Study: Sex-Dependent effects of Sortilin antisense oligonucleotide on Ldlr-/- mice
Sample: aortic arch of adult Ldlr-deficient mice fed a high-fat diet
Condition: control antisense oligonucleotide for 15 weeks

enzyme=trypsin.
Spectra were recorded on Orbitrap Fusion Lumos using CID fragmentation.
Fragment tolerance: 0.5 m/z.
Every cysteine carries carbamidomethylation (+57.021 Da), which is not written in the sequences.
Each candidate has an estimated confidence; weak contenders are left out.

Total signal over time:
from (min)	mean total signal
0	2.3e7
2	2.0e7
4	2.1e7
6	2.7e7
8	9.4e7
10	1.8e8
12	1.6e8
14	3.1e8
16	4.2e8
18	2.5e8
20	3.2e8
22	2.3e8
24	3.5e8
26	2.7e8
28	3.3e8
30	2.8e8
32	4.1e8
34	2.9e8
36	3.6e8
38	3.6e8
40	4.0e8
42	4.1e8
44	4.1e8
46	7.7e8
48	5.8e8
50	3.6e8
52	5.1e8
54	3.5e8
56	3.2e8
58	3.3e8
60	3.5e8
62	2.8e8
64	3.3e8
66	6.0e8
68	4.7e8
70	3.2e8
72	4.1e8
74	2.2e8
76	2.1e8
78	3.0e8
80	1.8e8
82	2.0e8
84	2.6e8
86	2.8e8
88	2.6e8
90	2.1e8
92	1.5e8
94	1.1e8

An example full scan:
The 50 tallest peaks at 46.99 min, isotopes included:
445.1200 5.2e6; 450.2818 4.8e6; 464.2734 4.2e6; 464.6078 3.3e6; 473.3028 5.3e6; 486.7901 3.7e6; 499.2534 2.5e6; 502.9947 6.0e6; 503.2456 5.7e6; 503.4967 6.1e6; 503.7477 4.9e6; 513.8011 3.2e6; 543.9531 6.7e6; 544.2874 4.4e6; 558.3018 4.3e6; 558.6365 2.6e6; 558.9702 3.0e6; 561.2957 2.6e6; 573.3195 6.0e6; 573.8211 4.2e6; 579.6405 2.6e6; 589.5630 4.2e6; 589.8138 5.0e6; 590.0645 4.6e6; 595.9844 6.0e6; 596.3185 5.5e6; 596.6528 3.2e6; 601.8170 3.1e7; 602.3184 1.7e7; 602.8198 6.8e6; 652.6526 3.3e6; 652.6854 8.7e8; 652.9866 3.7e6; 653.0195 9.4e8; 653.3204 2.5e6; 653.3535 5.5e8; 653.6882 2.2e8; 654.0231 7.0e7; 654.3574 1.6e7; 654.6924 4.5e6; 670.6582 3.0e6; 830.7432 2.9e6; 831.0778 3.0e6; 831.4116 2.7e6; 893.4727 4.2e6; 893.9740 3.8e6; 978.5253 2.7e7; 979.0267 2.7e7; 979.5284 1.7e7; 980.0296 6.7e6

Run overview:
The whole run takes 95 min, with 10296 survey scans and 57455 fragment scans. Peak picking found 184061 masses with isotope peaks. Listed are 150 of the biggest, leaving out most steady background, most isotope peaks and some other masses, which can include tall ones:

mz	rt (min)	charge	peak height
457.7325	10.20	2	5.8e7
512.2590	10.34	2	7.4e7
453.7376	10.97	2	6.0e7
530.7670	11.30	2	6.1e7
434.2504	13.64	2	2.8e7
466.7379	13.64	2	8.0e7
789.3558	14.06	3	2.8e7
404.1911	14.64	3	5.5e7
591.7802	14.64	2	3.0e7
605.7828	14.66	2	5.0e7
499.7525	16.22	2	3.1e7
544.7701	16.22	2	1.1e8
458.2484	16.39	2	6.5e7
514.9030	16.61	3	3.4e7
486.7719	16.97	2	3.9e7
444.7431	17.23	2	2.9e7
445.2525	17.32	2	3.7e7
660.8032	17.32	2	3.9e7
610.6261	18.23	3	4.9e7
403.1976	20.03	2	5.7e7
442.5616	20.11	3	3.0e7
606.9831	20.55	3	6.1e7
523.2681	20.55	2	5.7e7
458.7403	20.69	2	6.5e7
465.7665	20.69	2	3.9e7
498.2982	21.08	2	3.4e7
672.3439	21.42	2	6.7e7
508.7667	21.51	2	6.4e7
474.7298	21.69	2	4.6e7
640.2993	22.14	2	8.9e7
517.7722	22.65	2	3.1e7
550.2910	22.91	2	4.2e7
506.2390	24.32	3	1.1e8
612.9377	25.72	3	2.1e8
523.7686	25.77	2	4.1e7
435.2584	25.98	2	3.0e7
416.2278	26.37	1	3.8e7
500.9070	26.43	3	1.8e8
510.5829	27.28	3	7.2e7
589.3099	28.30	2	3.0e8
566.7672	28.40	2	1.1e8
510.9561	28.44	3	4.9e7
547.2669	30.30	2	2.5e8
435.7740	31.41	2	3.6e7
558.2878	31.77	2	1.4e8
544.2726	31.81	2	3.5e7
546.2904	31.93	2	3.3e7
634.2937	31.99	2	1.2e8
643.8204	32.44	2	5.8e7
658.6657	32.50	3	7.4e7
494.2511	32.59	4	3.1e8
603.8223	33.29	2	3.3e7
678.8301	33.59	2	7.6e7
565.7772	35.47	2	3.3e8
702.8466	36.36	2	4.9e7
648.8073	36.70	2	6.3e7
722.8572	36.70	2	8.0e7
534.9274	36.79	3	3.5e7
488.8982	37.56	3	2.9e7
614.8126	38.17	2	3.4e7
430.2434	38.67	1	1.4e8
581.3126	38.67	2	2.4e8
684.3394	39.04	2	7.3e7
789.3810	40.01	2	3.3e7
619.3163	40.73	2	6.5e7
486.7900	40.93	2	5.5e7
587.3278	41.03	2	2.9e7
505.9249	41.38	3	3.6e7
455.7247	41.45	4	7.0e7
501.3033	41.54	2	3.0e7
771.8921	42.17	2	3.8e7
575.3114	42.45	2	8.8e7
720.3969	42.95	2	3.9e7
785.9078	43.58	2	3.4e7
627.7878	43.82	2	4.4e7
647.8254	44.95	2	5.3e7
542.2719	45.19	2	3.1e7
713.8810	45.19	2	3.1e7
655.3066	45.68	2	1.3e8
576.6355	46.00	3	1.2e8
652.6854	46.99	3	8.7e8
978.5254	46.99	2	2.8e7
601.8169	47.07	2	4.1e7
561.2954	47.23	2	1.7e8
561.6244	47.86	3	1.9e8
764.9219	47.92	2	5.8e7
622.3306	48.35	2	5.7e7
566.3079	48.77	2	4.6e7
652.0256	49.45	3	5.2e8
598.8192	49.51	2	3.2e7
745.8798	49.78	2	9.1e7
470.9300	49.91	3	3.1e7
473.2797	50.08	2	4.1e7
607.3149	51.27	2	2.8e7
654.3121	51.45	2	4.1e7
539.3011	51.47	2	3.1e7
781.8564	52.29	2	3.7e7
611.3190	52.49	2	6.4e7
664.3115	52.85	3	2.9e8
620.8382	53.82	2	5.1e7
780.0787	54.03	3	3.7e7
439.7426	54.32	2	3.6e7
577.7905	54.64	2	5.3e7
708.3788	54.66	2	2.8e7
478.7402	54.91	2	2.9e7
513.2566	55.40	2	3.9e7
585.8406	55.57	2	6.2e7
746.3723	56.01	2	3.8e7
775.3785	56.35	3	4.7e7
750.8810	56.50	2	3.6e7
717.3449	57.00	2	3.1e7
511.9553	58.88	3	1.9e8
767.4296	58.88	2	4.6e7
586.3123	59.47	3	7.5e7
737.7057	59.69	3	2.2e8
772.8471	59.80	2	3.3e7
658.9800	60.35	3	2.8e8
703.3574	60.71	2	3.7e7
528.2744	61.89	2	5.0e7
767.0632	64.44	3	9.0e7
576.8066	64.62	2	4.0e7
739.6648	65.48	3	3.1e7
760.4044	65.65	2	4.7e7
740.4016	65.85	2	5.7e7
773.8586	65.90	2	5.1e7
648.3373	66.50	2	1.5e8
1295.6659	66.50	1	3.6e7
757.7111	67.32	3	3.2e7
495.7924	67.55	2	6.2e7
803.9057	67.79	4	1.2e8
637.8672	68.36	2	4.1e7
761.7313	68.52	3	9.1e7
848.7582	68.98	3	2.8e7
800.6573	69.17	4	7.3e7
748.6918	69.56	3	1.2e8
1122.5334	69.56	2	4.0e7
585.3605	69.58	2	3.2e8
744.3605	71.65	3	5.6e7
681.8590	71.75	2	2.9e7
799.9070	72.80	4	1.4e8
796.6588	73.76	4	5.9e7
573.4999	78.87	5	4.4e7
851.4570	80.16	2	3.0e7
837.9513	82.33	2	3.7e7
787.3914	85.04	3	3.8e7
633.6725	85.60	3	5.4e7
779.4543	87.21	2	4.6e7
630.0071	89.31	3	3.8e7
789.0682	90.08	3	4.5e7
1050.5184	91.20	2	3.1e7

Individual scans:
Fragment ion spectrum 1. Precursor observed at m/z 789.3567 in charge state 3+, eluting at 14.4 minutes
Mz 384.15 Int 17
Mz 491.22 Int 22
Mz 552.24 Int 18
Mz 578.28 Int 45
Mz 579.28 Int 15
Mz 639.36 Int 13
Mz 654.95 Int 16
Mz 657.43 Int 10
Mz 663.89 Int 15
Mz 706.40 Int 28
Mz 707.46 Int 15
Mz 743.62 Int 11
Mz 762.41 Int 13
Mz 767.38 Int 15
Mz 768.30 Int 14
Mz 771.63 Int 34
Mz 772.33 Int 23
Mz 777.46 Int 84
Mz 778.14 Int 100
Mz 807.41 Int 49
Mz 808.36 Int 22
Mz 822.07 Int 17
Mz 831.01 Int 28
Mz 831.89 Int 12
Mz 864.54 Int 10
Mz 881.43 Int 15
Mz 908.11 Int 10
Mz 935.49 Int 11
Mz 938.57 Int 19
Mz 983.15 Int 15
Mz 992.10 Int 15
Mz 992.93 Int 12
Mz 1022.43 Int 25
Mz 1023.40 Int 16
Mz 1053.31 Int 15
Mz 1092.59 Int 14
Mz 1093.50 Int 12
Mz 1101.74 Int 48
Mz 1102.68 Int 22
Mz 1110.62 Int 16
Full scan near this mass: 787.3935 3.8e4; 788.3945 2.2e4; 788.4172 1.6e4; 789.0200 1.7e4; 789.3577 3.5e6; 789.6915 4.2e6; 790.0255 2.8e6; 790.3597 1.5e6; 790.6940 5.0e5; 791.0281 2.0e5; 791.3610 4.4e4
Ranking:
#1 APNTPASGANGDGSM[Oxidation]SQTQSGSTVK (secure)
Assigned peaks:
m/z 384.15: b4
m/z 491.22: y5
m/z 552.24: b6
m/z 578.28: y6
m/z 579.28: y6 isotope
m/z 639.36: b7
m/z 657.43: y13++
m/z 663.89: b15-H2O++
m/z 706.40: y7
m/z 707.46: y7 isotope
m/z 743.62: y15++
m/z 767.38: b9
m/z 771.63: b17-H2O++
m/z 807.41: y8
m/z 808.36: y8 isotope
m/z 822.07: b18-H2O++
m/z 831.01: b18++
m/z 864.54: y18++
m/z 881.43: b10
m/z 908.11: y19++
m/z 935.49: y9
m/z 938.57: b20++
m/z 992.10: y21++
m/z 1022.43: y10
m/z 1023.40: y10 isotope
m/z 1053.31: b12
m/z 1101.74: b24-H2O++
m/z 1110.62: b24++

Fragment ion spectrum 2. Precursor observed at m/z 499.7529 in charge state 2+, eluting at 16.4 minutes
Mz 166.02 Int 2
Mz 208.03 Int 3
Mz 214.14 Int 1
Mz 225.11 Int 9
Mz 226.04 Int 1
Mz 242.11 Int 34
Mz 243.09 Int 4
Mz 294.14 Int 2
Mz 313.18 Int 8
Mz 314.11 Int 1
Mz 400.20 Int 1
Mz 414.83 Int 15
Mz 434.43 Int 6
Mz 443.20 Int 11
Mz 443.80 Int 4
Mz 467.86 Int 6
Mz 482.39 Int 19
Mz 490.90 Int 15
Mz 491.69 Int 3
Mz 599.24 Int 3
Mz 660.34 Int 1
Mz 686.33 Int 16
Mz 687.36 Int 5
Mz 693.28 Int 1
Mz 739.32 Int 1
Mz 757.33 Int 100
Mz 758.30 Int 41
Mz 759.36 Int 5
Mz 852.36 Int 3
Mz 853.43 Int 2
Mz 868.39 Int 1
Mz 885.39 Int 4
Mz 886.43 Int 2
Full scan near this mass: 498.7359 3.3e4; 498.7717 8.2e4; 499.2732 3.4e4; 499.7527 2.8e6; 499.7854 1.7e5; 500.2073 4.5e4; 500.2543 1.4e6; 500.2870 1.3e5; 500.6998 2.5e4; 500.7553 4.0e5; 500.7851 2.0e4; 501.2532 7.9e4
Ranking:
#1 IQASSM[Oxidation]AFK (secure)
Assigned peaks:
m/z 214.14: a2
m/z 225.11: b2-NH3
m/z 242.11: b2
m/z 294.14: y2
m/z 313.18: b3
m/z 400.20: b4
m/z 443.20: y8++
m/z 490.90: parent-H2O++
m/z 599.24: y5
m/z 686.33: y6
m/z 739.32: y7-H2O
m/z 757.33: y7
m/z 758.30: y7 isotope
m/z 852.36: b8
m/z 853.43: b8 isotope
m/z 885.39: y8
m/z 886.43: y8 isotope

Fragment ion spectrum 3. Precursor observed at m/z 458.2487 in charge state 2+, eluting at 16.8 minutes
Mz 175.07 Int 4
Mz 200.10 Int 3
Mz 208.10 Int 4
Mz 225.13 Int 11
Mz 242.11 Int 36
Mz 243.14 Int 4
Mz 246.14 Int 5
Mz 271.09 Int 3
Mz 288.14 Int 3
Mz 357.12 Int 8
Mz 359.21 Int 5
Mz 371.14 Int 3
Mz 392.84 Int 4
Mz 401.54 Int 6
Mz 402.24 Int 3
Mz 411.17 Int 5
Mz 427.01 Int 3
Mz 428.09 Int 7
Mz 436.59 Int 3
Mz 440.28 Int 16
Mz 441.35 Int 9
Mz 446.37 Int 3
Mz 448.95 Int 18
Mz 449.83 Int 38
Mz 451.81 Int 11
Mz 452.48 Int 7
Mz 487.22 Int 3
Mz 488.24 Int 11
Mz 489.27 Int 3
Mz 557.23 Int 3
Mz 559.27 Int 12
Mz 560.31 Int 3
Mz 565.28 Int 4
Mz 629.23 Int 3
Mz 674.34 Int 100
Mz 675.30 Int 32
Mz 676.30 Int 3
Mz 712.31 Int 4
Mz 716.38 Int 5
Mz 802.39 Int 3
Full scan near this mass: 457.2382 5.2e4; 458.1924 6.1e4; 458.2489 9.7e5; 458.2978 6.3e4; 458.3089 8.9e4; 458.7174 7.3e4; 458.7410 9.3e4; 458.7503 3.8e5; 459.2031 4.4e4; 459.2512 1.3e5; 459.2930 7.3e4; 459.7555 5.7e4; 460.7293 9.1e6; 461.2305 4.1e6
Ranking:
#1 LQDAEIAR (secure)
Assigned peaks:
m/z 175.07: y1
m/z 225.13: b2-NH3
m/z 242.11: b2
m/z 246.14: y2
m/z 357.12: b3
m/z 359.21: y3
m/z 411.17: b4-NH3
m/z 428.09: b4
m/z 448.95: parent-H2O++
m/z 488.24: y4
m/z 489.27: y4 isotope
m/z 557.23: b5
m/z 559.27: y5
m/z 560.31: y5 isotope
m/z 674.34: y6
m/z 675.30: y6 isotope
m/z 802.39: y7

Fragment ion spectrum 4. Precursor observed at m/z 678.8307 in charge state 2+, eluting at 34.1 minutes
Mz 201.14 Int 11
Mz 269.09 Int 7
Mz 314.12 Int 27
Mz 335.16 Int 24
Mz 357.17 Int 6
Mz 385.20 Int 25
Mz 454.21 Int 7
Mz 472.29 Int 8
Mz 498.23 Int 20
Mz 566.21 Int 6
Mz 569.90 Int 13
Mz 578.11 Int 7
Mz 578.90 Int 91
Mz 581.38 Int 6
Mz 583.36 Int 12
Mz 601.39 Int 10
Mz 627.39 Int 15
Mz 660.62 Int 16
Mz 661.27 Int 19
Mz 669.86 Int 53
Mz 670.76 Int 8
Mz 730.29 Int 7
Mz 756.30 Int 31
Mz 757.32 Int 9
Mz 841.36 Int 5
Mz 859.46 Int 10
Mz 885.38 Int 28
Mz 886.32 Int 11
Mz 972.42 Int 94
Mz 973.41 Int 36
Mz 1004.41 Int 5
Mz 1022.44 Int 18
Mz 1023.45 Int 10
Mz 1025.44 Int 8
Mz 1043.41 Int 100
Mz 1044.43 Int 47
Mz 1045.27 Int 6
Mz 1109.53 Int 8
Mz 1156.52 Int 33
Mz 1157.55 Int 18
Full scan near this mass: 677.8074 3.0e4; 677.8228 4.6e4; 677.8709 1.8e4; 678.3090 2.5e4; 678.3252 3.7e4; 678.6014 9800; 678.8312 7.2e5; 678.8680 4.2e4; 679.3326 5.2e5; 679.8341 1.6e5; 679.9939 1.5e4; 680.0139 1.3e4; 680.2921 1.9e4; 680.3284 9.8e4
Ranking:
#1 SLIASEEEYSTK (secure)
Assigned peaks:
m/z 201.14: b2
m/z 314.12: b3
m/z 335.16: y3
m/z 357.17: a4
m/z 385.20: b4
m/z 454.21: b5-H2O
m/z 472.29: b5
m/z 498.23: y4
m/z 569.90: y10-H2O++
m/z 578.90: y10++
m/z 583.36: b6-H2O
m/z 601.39: b6
m/z 627.39: y5
m/z 669.86: parent-H2O++
m/z 730.29: b7
m/z 756.30: y6
m/z 757.32: y6 isotope
m/z 841.36: b8-H2O
m/z 859.46: b8
m/z 885.38: y7
m/z 886.32: y7 isotope
m/z 972.42: y8
m/z 973.41: y8 isotope
m/z 1004.41: b9-H2O
m/z 1022.44: b9
m/z 1023.45: b9 isotope
m/z 1025.44: y9-H2O
m/z 1043.41: y9
m/z 1044.43: y9 isotope
m/z 1109.53: b10
m/z 1156.52: y10
m/z 1157.55: y10 isotope

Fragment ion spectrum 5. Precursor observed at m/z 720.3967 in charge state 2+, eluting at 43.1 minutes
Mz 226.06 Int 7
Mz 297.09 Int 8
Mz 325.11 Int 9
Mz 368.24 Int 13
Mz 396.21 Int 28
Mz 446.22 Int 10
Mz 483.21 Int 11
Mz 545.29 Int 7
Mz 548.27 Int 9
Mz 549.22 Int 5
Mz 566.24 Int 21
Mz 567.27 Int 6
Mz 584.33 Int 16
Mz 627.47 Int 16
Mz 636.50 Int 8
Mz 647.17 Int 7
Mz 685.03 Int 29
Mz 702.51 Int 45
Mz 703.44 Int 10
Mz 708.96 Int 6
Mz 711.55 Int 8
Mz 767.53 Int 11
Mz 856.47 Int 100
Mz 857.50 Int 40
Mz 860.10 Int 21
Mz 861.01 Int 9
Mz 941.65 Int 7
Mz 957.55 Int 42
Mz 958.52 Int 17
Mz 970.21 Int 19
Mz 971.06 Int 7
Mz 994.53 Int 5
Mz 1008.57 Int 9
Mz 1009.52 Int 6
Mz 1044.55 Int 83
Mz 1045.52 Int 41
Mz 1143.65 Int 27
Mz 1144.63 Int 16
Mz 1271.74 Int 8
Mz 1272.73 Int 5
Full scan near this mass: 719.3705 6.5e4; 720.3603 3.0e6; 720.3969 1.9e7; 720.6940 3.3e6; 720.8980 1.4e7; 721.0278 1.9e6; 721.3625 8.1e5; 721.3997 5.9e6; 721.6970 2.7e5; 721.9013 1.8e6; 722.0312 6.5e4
Ranking:
#1 APQVSTPTLVEAAR (secure)
Assigned peaks:
m/z 297.09: b3
m/z 368.24: a4
m/z 396.21: b4
m/z 446.22: y4
m/z 483.21: b5
m/z 545.29: y5
m/z 566.24: b6-H2O
m/z 584.33: b6
m/z 627.47: y12-H2O++
m/z 636.50: y12++
m/z 685.03: y13++
m/z 711.55: parent-H2O++
m/z 856.47: y8
m/z 857.50: y8 isotope
m/z 957.55: y9
m/z 958.52: y9 isotope
m/z 994.53: b10
m/z 1044.55: y10
m/z 1045.52: y10 isotope
m/z 1143.65: y11
m/z 1144.63: y11 isotope
m/z 1271.74: y12
m/z 1272.73: y12 isotope

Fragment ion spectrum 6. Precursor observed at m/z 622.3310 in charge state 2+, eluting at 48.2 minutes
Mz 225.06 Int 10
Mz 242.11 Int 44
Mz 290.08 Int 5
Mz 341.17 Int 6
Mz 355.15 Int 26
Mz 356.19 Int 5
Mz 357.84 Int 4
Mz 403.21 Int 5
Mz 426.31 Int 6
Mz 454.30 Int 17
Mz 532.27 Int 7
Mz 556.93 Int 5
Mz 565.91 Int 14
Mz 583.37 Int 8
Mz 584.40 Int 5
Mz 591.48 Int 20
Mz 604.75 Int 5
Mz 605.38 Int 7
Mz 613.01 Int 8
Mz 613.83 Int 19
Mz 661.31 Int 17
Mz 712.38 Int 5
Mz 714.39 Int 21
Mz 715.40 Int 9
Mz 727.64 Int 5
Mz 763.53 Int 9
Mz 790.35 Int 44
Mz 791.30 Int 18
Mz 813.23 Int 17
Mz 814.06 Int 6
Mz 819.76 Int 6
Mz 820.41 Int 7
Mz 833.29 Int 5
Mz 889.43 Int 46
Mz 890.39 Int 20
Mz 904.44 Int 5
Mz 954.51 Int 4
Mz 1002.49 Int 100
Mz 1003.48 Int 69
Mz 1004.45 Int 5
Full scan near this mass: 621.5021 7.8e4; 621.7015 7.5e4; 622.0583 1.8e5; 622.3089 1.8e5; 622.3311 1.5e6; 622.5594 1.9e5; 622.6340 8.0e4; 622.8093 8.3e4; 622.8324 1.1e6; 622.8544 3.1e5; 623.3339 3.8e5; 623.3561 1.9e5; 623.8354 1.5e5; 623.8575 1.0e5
Ranking:
#1 IQLVEEELDR (secure)
Assigned peaks:
m/z 225.06: b2-NH3
m/z 242.11: b2
m/z 290.08: y2
m/z 355.15: b3
m/z 356.19: b3 isotope
m/z 403.21: y3
m/z 426.31: a4
m/z 454.30: b4
m/z 532.27: y4
m/z 565.91: y9++
m/z 583.37: b5
m/z 661.31: y5
m/z 712.38: b6
m/z 790.35: y6
m/z 791.30: y6 isotope
m/z 889.43: y7
m/z 890.39: y7 isotope
m/z 954.51: b8
m/z 1002.49: y8
m/z 1003.48: y8 isotope

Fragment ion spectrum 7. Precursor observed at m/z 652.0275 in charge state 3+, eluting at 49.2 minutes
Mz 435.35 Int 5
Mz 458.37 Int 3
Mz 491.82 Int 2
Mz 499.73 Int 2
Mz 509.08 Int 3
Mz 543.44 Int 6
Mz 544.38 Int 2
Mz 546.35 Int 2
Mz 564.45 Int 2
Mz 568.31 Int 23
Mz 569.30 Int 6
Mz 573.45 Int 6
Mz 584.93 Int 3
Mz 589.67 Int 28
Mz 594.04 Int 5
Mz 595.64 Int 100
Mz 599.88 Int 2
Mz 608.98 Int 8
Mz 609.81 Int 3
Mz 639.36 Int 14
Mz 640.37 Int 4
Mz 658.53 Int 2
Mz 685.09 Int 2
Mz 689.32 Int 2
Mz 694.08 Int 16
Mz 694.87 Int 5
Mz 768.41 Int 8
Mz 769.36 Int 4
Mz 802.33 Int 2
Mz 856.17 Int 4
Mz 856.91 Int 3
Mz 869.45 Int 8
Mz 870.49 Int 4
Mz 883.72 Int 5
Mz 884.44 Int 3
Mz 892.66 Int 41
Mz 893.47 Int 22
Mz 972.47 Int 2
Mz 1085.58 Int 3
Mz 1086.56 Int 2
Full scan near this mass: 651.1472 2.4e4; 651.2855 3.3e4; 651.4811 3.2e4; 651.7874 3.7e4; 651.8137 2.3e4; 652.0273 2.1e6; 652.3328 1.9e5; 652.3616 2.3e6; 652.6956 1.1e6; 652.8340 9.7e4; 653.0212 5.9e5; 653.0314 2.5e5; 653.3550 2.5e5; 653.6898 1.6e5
Ranking:
#1 VAPEEHPVLLTEAPLNPK (favoured)
#2 VAPDEHPILLTEAPLNPK (outside chance)
Another sequence also explains some of the peaks.
Assigned peaks (top candidate):
m/z 435.35: y8++
m/z 543.44: b10++
m/z 568.31: y5
m/z 569.30: y5 isotope
m/z 594.04: b11++
m/z 595.64: y16+++
m/z 639.36: y6
m/z 640.37: y6 isotope
m/z 694.08: b13++
m/z 768.41: y7
m/z 769.36: y7 isotope
m/z 856.17: b16++
m/z 869.45: y8
m/z 870.49: y8 isotope
m/z 892.66: y16++
m/z 972.47: b9
m/z 1085.58: b10
m/z 1086.56: b10 isotope

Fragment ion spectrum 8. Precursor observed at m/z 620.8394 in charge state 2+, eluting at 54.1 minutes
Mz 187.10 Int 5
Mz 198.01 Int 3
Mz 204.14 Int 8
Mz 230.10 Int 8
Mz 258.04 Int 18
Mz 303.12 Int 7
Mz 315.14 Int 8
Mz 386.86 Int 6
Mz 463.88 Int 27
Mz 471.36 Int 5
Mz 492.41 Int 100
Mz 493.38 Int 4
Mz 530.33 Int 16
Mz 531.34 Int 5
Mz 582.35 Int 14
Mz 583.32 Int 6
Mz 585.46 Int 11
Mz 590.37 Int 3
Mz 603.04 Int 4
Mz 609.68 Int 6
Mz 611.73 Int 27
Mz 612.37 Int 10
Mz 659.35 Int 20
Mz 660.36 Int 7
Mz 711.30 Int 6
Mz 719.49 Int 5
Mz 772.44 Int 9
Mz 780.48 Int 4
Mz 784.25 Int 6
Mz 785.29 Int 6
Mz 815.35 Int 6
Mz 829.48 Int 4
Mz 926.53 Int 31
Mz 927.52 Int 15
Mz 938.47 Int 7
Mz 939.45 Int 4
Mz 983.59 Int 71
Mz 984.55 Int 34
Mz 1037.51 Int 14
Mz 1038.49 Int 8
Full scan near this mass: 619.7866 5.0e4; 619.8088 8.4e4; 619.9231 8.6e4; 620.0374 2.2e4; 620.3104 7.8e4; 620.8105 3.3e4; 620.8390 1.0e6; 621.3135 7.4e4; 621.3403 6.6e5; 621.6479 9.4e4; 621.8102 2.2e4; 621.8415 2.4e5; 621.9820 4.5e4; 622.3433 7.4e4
Ranking:
#1 AWGPGLEGGIVGK (secure)
Assigned peaks:
m/z 187.10: y2-NH3
m/z 204.14: y2
m/z 230.10: a2
m/z 258.04: b2
m/z 303.12: y3
m/z 315.14: b3
m/z 386.86: y8++
m/z 463.88: y10++
m/z 492.41: y11++
m/z 530.33: y6
m/z 531.34: y6 isotope
m/z 582.35: b6
m/z 583.32: b6 isotope
m/z 585.46: y12++
m/z 611.73: parent-H2O++
m/z 659.35: y7
m/z 660.36: y7 isotope
m/z 711.30: b7
m/z 772.44: y8
m/z 829.48: y9
m/z 926.53: y10
m/z 927.52: y10 isotope
m/z 938.47: b10
m/z 939.45: b10 isotope
m/z 983.59: y11
m/z 984.55: y11 isotope
m/z 1037.51: b11
m/z 1038.49: b11 isotope

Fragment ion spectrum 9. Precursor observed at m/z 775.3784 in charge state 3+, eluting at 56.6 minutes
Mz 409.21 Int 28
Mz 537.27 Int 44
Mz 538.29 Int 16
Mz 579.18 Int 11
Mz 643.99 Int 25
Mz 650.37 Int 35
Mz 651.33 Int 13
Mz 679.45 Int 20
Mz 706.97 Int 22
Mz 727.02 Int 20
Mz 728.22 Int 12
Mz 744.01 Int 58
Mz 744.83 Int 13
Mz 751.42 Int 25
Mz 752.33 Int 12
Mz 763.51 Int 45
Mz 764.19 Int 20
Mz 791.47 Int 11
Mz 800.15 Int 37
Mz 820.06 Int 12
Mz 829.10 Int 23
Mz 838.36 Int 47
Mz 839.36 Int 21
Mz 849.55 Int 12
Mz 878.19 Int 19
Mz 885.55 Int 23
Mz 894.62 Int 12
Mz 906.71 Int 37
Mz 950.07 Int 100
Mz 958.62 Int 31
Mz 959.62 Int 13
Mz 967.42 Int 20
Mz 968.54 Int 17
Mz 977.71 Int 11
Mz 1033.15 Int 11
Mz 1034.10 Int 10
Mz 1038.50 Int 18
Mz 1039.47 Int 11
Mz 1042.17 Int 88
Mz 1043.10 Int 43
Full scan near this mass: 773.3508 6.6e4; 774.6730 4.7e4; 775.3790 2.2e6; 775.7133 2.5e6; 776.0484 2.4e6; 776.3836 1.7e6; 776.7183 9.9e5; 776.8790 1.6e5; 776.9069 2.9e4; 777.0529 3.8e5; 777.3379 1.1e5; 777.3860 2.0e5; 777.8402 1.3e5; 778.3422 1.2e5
Ranking:
#1 LQEEMLQREEAESTLQSFR (secure)
Assigned peaks:
m/z 409.21: y3
m/z 537.27: y4
m/z 538.29: y4 isotope
m/z 579.18: b9++
m/z 643.99: b10++
m/z 650.37: y5
m/z 651.33: y5 isotope
m/z 679.45: b11++
m/z 727.02: y12++
m/z 744.01: b12++
m/z 751.42: y6
m/z 752.33: y6 isotope
m/z 829.10: b14-H2O++
m/z 838.36: y7
m/z 839.36: y7 isotope
m/z 885.55: b15-H2O++
m/z 894.62: b15++
m/z 958.62: b16++
m/z 967.42: y8
m/z 977.71: y16++
m/z 1033.15: y17-H2O++
m/z 1038.50: y9
m/z 1039.47: y9 isotope
m/z 1042.17: y17++

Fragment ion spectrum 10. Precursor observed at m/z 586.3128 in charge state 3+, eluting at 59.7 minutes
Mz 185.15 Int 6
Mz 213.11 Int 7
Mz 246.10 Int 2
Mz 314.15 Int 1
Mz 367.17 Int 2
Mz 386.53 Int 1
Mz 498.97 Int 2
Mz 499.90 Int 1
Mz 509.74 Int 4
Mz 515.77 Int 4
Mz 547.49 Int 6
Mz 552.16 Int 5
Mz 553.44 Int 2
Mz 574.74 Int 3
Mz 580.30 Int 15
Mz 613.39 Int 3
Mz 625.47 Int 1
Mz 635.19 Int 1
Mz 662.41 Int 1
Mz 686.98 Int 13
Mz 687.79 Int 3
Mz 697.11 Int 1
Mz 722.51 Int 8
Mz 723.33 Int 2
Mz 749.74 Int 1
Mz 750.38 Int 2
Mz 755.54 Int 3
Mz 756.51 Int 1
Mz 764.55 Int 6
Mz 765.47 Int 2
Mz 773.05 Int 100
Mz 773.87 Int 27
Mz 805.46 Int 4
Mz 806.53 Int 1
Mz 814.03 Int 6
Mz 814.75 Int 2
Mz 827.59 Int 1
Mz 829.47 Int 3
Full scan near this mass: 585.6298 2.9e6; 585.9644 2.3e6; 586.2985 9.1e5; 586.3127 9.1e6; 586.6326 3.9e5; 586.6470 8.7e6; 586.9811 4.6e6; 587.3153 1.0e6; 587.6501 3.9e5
Ranking:
#1 VITAFNDGLNHLDSLK (secure)
Assigned peaks:
m/z 185.15: a2
m/z 213.11: b2
m/z 367.17: b4-H2O
m/z 498.97: y9++
m/z 515.77: y14+++
m/z 580.30: parent-H2O+++
m/z 613.39: y11++
m/z 686.98: y12++
m/z 722.51: y13++
m/z 773.05: y14++
m/z 829.47: y15++

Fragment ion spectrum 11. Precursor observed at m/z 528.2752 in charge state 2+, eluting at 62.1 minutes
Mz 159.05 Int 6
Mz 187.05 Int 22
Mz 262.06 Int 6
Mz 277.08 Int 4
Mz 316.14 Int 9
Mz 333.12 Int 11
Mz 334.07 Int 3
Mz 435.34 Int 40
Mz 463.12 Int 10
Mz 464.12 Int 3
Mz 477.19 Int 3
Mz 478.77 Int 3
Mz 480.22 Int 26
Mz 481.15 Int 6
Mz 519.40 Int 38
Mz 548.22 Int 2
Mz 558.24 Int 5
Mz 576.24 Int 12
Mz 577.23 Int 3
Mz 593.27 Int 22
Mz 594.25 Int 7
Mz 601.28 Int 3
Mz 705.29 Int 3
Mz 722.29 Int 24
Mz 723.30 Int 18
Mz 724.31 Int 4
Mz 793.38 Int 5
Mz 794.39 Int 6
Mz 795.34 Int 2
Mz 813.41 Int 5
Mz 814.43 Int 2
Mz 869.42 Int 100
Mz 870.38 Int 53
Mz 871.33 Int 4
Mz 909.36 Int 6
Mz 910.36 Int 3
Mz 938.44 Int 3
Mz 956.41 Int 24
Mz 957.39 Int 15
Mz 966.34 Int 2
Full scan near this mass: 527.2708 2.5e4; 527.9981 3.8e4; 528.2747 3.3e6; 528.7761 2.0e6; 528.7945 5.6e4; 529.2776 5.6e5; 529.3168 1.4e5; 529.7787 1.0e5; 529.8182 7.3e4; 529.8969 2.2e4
Ranking:
#1 VSFELFADK (secure)
Assigned peaks:
m/z 159.05: a2
m/z 187.05: b2
m/z 262.06: y2
m/z 316.14: b3-H2O
m/z 333.12: y3
m/z 435.34: y7++
m/z 463.12: b4
m/z 464.12: b4 isotope
m/z 478.77: y8++
m/z 480.22: y4
m/z 481.15: y4 isotope
m/z 519.40: parent-H2O++
m/z 548.22: a5
m/z 558.24: b5-H2O
m/z 576.24: b5
m/z 577.23: b5 isotope
m/z 593.27: y5
m/z 594.25: y5 isotope
m/z 722.29: y6
m/z 794.39: b7
m/z 795.34: b7 isotope
m/z 869.42: y7
m/z 870.38: y7 isotope
m/z 909.36: b8
m/z 910.36: b8 isotope
m/z 938.44: y8-H2O
m/z 956.41: y8
m/z 957.39: y8 isotope

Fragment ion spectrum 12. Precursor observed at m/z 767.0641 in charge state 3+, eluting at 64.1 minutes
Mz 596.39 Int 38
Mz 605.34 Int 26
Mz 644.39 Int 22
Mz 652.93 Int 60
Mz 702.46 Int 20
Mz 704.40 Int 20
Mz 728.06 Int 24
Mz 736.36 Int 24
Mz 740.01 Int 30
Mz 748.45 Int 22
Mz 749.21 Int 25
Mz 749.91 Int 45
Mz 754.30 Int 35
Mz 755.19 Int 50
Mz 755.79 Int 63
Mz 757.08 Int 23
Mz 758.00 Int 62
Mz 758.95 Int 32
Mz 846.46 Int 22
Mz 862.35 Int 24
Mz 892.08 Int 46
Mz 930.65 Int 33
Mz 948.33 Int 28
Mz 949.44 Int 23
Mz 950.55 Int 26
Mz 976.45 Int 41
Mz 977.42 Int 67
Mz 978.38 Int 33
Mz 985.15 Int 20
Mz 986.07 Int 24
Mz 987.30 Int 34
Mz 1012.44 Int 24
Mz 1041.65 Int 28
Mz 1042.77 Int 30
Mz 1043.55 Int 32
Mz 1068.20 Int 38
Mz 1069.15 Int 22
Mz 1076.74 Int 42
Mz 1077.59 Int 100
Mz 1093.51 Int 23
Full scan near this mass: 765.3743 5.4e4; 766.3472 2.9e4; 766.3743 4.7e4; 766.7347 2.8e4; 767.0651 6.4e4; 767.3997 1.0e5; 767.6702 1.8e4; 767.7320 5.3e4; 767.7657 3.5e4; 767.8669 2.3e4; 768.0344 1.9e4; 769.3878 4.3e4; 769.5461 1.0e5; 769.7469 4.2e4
Ranking:
#1 IITHPNFNGNTLDNDIM[Oxidation]LIK (probable)
Assigned peaks:
m/z 596.39: y10++
m/z 605.34: b11++
m/z 748.45: y6
m/z 862.35: y7
m/z 977.42: y8
m/z 978.38: y8 isotope
m/z 1093.51: y19++

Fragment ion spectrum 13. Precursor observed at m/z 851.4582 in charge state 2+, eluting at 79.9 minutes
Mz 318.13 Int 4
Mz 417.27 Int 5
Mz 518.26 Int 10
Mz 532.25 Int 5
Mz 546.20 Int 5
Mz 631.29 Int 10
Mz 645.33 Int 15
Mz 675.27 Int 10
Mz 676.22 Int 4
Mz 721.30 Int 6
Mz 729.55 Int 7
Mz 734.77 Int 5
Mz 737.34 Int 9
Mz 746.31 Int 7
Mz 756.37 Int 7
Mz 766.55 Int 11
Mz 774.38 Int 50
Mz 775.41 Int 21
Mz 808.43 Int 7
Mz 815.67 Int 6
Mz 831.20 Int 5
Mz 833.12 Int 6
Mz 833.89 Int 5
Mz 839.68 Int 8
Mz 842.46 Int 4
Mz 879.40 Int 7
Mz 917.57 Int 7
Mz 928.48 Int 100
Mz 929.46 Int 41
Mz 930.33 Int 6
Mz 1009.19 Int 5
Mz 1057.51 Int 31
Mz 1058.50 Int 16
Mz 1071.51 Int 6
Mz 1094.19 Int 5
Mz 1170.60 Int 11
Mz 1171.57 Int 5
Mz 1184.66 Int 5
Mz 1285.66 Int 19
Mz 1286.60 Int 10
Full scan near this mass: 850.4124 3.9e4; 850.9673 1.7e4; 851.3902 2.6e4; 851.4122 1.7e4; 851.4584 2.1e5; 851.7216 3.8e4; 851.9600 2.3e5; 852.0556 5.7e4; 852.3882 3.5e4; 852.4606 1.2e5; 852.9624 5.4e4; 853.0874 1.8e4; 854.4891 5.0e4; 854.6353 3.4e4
Ranking:
#1 AVFVDLEPTVIDEVR (secure)
Assigned peaks:
m/z 318.13: b3
m/z 417.27: b4
m/z 518.26: y4
m/z 532.25: b5
m/z 631.29: y5
m/z 645.33: b6
m/z 746.31: a7
m/z 756.37: b7-H2O
m/z 766.55: y13++
m/z 774.38: b7
m/z 775.41: b7 isotope
m/z 842.46: parent-H2O++
m/z 928.48: y8
m/z 929.46: y8 isotope
m/z 1057.51: y9
m/z 1058.50: y9 isotope
m/z 1071.51: b10
m/z 1170.60: y10
m/z 1171.57: y10 isotope
m/z 1184.66: b11
m/z 1285.66: y11
m/z 1286.60: y11 isotope

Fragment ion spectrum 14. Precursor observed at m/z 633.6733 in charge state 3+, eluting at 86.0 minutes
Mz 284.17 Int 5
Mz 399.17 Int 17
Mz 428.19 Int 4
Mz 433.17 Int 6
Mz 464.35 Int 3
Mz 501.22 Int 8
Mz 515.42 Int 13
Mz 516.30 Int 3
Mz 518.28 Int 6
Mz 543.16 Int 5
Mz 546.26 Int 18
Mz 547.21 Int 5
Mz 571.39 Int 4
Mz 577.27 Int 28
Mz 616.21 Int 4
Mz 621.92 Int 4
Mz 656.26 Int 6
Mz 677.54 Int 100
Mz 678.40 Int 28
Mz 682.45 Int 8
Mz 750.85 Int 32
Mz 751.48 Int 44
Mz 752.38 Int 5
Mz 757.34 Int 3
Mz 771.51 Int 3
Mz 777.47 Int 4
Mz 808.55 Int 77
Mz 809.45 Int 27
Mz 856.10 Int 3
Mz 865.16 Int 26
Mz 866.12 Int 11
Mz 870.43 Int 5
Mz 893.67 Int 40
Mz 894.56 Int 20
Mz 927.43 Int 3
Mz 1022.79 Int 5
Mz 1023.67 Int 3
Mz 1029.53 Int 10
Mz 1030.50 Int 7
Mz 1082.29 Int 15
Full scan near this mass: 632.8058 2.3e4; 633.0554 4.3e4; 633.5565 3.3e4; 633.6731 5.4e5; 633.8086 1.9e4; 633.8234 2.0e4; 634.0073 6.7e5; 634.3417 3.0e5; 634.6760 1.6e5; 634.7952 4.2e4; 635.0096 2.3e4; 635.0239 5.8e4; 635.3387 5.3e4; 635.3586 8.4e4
Ranking:
#1 LGLDFPNLPYLIDGSHK (secure)
Assigned peaks:
m/z 399.17: b4
m/z 428.19: y4
m/z 515.42: y9++
m/z 518.28: a5
m/z 543.16: y5
m/z 546.26: b5
m/z 547.21: b5 isotope
m/z 577.27: y15+++
m/z 656.26: y6
m/z 677.54: y12++
m/z 750.85: y13++
m/z 757.34: b7
m/z 808.55: y14++ or b15++
m/z 865.16: y15++
m/z 870.43: b8
m/z 893.67: y16++
m/z 1029.53: y9
m/z 1030.50: y9 isotope

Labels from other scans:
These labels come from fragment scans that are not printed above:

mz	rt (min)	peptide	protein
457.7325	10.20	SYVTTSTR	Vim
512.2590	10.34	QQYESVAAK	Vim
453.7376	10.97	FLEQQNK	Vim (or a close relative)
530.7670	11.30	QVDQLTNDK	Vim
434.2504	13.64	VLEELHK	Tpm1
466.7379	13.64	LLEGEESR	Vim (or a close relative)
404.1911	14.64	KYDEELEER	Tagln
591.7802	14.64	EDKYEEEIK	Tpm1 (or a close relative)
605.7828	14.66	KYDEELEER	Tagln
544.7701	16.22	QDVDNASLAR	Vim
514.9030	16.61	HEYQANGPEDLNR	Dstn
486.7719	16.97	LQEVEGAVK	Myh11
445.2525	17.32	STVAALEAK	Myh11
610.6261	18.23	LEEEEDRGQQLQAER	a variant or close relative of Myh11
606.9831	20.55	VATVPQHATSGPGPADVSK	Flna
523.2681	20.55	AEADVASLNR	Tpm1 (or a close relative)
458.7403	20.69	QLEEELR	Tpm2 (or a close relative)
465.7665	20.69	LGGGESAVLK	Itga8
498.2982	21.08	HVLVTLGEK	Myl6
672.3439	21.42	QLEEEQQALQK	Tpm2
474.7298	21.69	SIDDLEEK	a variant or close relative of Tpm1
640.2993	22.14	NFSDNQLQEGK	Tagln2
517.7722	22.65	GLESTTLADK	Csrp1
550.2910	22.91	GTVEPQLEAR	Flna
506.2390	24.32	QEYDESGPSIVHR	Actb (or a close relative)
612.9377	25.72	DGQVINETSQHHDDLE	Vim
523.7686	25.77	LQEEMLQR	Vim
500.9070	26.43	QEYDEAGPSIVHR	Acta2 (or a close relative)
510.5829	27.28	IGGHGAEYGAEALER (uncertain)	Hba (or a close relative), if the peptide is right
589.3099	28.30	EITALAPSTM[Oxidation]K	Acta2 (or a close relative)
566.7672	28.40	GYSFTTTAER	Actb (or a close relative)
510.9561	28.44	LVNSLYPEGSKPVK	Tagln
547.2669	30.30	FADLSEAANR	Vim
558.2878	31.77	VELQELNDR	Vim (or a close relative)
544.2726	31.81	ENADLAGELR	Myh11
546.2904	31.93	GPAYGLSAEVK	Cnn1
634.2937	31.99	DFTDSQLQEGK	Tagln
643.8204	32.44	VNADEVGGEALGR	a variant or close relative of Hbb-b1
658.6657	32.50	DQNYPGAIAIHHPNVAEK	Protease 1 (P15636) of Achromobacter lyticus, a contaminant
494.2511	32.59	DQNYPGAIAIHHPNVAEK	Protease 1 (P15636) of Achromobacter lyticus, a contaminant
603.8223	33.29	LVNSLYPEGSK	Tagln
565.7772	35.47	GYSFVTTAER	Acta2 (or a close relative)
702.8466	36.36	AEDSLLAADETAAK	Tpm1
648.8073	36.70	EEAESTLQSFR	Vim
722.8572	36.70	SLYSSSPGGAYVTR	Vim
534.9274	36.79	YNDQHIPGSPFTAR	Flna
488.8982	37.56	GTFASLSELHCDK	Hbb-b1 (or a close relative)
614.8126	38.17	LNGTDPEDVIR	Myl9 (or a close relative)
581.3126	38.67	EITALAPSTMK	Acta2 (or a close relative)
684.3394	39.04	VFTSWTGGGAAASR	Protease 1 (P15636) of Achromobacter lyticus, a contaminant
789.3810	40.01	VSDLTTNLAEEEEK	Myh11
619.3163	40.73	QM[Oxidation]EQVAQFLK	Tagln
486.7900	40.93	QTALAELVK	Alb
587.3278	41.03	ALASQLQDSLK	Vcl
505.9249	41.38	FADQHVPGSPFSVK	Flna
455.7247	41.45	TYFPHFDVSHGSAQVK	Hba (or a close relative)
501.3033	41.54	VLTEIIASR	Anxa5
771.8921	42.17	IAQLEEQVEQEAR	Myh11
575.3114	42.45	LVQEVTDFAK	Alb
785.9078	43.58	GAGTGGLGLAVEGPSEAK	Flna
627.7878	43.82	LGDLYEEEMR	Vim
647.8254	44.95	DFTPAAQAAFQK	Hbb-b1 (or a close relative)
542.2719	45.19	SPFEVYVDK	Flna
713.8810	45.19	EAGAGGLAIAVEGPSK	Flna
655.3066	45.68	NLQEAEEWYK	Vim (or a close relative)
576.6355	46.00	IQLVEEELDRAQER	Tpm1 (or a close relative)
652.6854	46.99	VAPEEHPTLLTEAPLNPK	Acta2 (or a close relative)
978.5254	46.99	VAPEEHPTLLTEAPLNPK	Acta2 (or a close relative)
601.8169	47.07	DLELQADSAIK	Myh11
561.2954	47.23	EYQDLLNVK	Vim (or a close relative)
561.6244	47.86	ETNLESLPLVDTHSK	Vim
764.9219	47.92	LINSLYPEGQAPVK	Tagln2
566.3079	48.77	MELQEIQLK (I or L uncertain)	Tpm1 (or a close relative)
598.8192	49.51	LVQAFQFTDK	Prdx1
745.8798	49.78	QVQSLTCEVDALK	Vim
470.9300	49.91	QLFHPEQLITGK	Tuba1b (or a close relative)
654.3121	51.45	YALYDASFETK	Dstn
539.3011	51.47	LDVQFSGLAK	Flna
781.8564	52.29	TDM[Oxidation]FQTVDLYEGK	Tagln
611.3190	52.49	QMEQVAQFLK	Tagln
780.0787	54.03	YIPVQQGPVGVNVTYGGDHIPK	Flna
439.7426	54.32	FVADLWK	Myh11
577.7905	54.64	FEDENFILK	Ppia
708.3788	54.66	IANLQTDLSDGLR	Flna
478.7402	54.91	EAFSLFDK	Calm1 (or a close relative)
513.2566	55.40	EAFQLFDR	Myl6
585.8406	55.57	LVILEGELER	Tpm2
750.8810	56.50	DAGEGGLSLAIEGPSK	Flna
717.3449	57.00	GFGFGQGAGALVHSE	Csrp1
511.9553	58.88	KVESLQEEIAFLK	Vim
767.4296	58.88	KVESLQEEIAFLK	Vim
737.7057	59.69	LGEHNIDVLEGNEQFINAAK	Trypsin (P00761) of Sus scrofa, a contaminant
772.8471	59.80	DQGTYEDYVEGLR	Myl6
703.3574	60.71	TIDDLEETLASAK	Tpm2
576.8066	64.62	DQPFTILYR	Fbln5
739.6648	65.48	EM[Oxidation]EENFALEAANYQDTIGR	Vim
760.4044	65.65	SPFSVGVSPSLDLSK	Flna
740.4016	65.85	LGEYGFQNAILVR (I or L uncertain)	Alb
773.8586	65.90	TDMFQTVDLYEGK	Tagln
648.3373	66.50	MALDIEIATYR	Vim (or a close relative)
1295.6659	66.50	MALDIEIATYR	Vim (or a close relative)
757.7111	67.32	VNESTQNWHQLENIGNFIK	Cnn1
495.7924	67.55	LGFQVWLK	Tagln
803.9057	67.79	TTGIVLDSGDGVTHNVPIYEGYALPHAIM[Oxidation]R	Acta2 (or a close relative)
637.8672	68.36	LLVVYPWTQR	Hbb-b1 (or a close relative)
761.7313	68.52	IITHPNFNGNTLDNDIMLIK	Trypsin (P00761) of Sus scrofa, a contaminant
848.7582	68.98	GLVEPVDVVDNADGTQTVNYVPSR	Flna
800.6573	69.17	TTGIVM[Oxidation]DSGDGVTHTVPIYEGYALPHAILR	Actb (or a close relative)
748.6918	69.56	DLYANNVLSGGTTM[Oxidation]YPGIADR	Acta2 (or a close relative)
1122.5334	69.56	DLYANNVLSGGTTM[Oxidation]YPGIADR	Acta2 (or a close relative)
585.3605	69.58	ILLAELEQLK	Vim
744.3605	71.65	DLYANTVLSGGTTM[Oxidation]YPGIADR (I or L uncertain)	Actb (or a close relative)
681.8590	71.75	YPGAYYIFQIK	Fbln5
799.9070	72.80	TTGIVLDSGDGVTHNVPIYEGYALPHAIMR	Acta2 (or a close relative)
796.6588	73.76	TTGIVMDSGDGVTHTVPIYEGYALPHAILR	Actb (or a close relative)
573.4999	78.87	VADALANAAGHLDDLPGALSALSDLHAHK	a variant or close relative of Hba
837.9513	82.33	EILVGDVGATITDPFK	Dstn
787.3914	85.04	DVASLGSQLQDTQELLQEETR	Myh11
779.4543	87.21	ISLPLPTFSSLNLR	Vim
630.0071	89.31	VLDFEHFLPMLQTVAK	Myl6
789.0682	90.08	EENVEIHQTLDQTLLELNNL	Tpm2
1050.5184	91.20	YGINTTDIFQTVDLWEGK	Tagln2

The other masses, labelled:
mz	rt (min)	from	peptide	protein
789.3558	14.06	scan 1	APNTPASGANGDGSM[Oxidation]SQTQSGSTVK	Protease 1 (P15636) of Achromobacter lyticus, a contaminant
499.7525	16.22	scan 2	IQASSM[Oxidation]AFK	Tagln2
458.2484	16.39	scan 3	LQDAEIAR	S100a6
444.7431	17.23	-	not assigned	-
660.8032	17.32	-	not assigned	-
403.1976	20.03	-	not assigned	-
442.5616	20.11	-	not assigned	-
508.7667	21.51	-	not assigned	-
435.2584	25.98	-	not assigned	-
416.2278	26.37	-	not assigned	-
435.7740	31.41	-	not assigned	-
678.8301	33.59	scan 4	SLIASEEEYSTK	Tpm2
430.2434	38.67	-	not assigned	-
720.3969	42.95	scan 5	APQVSTPTLVEAAR	Alb
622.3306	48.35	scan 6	IQLVEEELDR	Tpm1 (or a close relative)
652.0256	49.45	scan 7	VAPEEHPVLLTEAPLNPK (uncertain)	Actb (or a close relative), if the peptide is right
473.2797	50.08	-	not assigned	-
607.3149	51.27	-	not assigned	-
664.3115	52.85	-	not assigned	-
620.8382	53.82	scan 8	AWGPGLEGGIVGK	Flna
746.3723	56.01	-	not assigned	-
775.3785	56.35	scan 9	LQEEMLQREEAESTLQSFR	Vim
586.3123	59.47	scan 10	VITAFNDGLNHLDSLK	Hbb-b1 (or a close relative)
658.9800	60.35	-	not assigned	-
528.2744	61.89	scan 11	VSFELFADK	Ppia
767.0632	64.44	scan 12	IITHPNFNGNTLDNDIM[Oxidation]LIK	Trypsin (P00761) of Sus scrofa, a contaminant
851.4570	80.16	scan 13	AVFVDLEPTVIDEVR	Tuba1b (or a close relative)
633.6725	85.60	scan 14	LGLDFPNLPYLIDGSHK	Gstm2 (or a close relative)

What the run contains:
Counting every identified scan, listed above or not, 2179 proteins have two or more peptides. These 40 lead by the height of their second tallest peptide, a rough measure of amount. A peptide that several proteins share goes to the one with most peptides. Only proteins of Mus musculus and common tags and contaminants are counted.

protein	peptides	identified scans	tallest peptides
Actin, aortic smooth muscle (Acta2, P62737) (or a close relative)	59	429	1.1e9 8.7e8 4.0e8
Vimentin (Vim, P20152)	79	466	3.2e8 2.5e8 2.1e8
Transgelin (Tagln, P37804)	28	184	1.4e8 1.2e8 6.5e7
Trypsin (P00761, Sus scrofa), a common contaminant	15	65	2.2e8 1.2e8 9.1e7
Actin, cytoplasmic 1 (Actb, P60710)	24	182	5.2e8 1.1e8 1.1e8
Protease 1 (P15636, Achromobacter lyticus), a common contaminant	29	110	3.1e8 7.3e7 2.8e7
Albumin (Alb, P07724)	26	64	8.8e7 7.2e7 5.7e7
Hemoglobin subunit alpha (Hba, P01942)	15	62	7.2e7 7.0e7 4.4e7
Isoform 2 of Tropomyosin beta chain (Tpm2, P58774-2)	8	27	7.6e7 6.5e7 4.5e7
Hemoglobin subunit beta-1 (Hbb-b1, P02088)	19	76	7.5e7 6.2e7 5.8e7
Tropomyosin beta chain (Tpm2, P58774)	11	48	6.7e7 6.2e7 1.7e7
Transgelin-2 (Tagln2, Q9WVA4)	24	138	8.9e7 5.8e7 5.5e7
Tropomyosin alpha-1 chain (Tpm1, P58771)	35	82	1.2e8 5.7e7 5.7e7
Filamin-A (Flna, Q8BTM8)	164	474	6.1e7 5.1e7 4.7e7
Peptidyl-prolyl cis-trans isomerase A (Ppia, P17742)	11	43	5.3e7 5.0e7 1.9e7
Myosin-11 (Myh11, O08638)	148	579	4.9e7 4.1e7 3.9e7
Myosin light polypeptide 6 (Myl6, Q60605)	13	74	3.9e7 3.8e7 3.5e7
Destrin (Dstn, Q9R0P5)	12	55	4.1e7 3.7e7 3.4e7
Calponin-1 (Cnn1, Q08091)	21	84	3.3e7 3.2e7 2.4e7
Cysteine and glycine-rich protein 1 (Csrp1, P97315)	12	27	3.1e7 3.1e7 1.6e7
Tubulin alpha-1B chain (Tuba1b, P05213) (or a close relative)	25	75	3.1e7 3.0e7 2.7e7
Fibulin-5 (Fbln5, Q9WVH9)	14	56	4.0e7 2.9e7 9.0e6
Tropomyosin 1, alpha (Tpm1, F8WID5)	4	31	4.9e7 2.8e7 7.1e6
14-3-3 protein zeta/delta (Ywhaz, P63101)	18	56	3.4e7 2.6e7 1.7e7
Glyceraldehyde-3-phosphate dehydrogenase (Gapdh, P16858)	19	114	2.6e7 2.5e7 2.0e7
Annexin A5 (Anxa5, P48036)	22	47	3.0e7 2.5e7 2.1e7
Elongation factor 1-alpha 1 (Eef1a1, P10126)	20	61	3.2e7 2.4e7 1.7e7
Glutathione S-transferase Mu 2 (Gstm2, P15626)	17	32	5.4e7 2.3e7 1.9e7
Histone H2B type 1-C/E/G (H2bc4, Q6ZWY9) (or a close relative)	9	25	1.0e8 2.3e7 1.7e7
Calmodulin-1 (Calm1, P0DP26)	10	33	2.9e7 2.2e7 1.3e7
Apolipoprotein A-I (Apoa1, Q00623)	16	42	2.5e7 2.1e7 1.3e7
Vinculin (Vcl, Q64727)	67	220	2.9e7 2.0e7 1.6e7
Peroxiredoxin-1 (Prdx1, P35700)	13	27	3.2e7 2.0e7 2.0e7
Lumican (Lum, P51885)	11	23	2.2e7 2.0e7 1.4e7
Myosin regulatory light polypeptide 9 (Myl9, Q9CQ19)	18	89	3.4e7 1.9e7 1.7e7
Alpha-actinin-1 (Actn1, Q7TPR4)	52	133	2.1e7 1.8e7 1.4e7
Apolipoprotein E (Apoe, P08226)	17	42	2.2e7 1.7e7 1.3e7
Histone H1.4 (H1-4, P43274)	6	9	2.2e7 1.7e7 1.1e7
Heat shock cognate 71 kDa protein (Hspa8, P63017)	29	85	2.0e7 1.6e7 1.4e7
ATP synthase F(1) complex catalytic subunit beta, mitochondrial (Atp5f1b, P56480)	26	84	1.9e7 1.6e7 1.1e7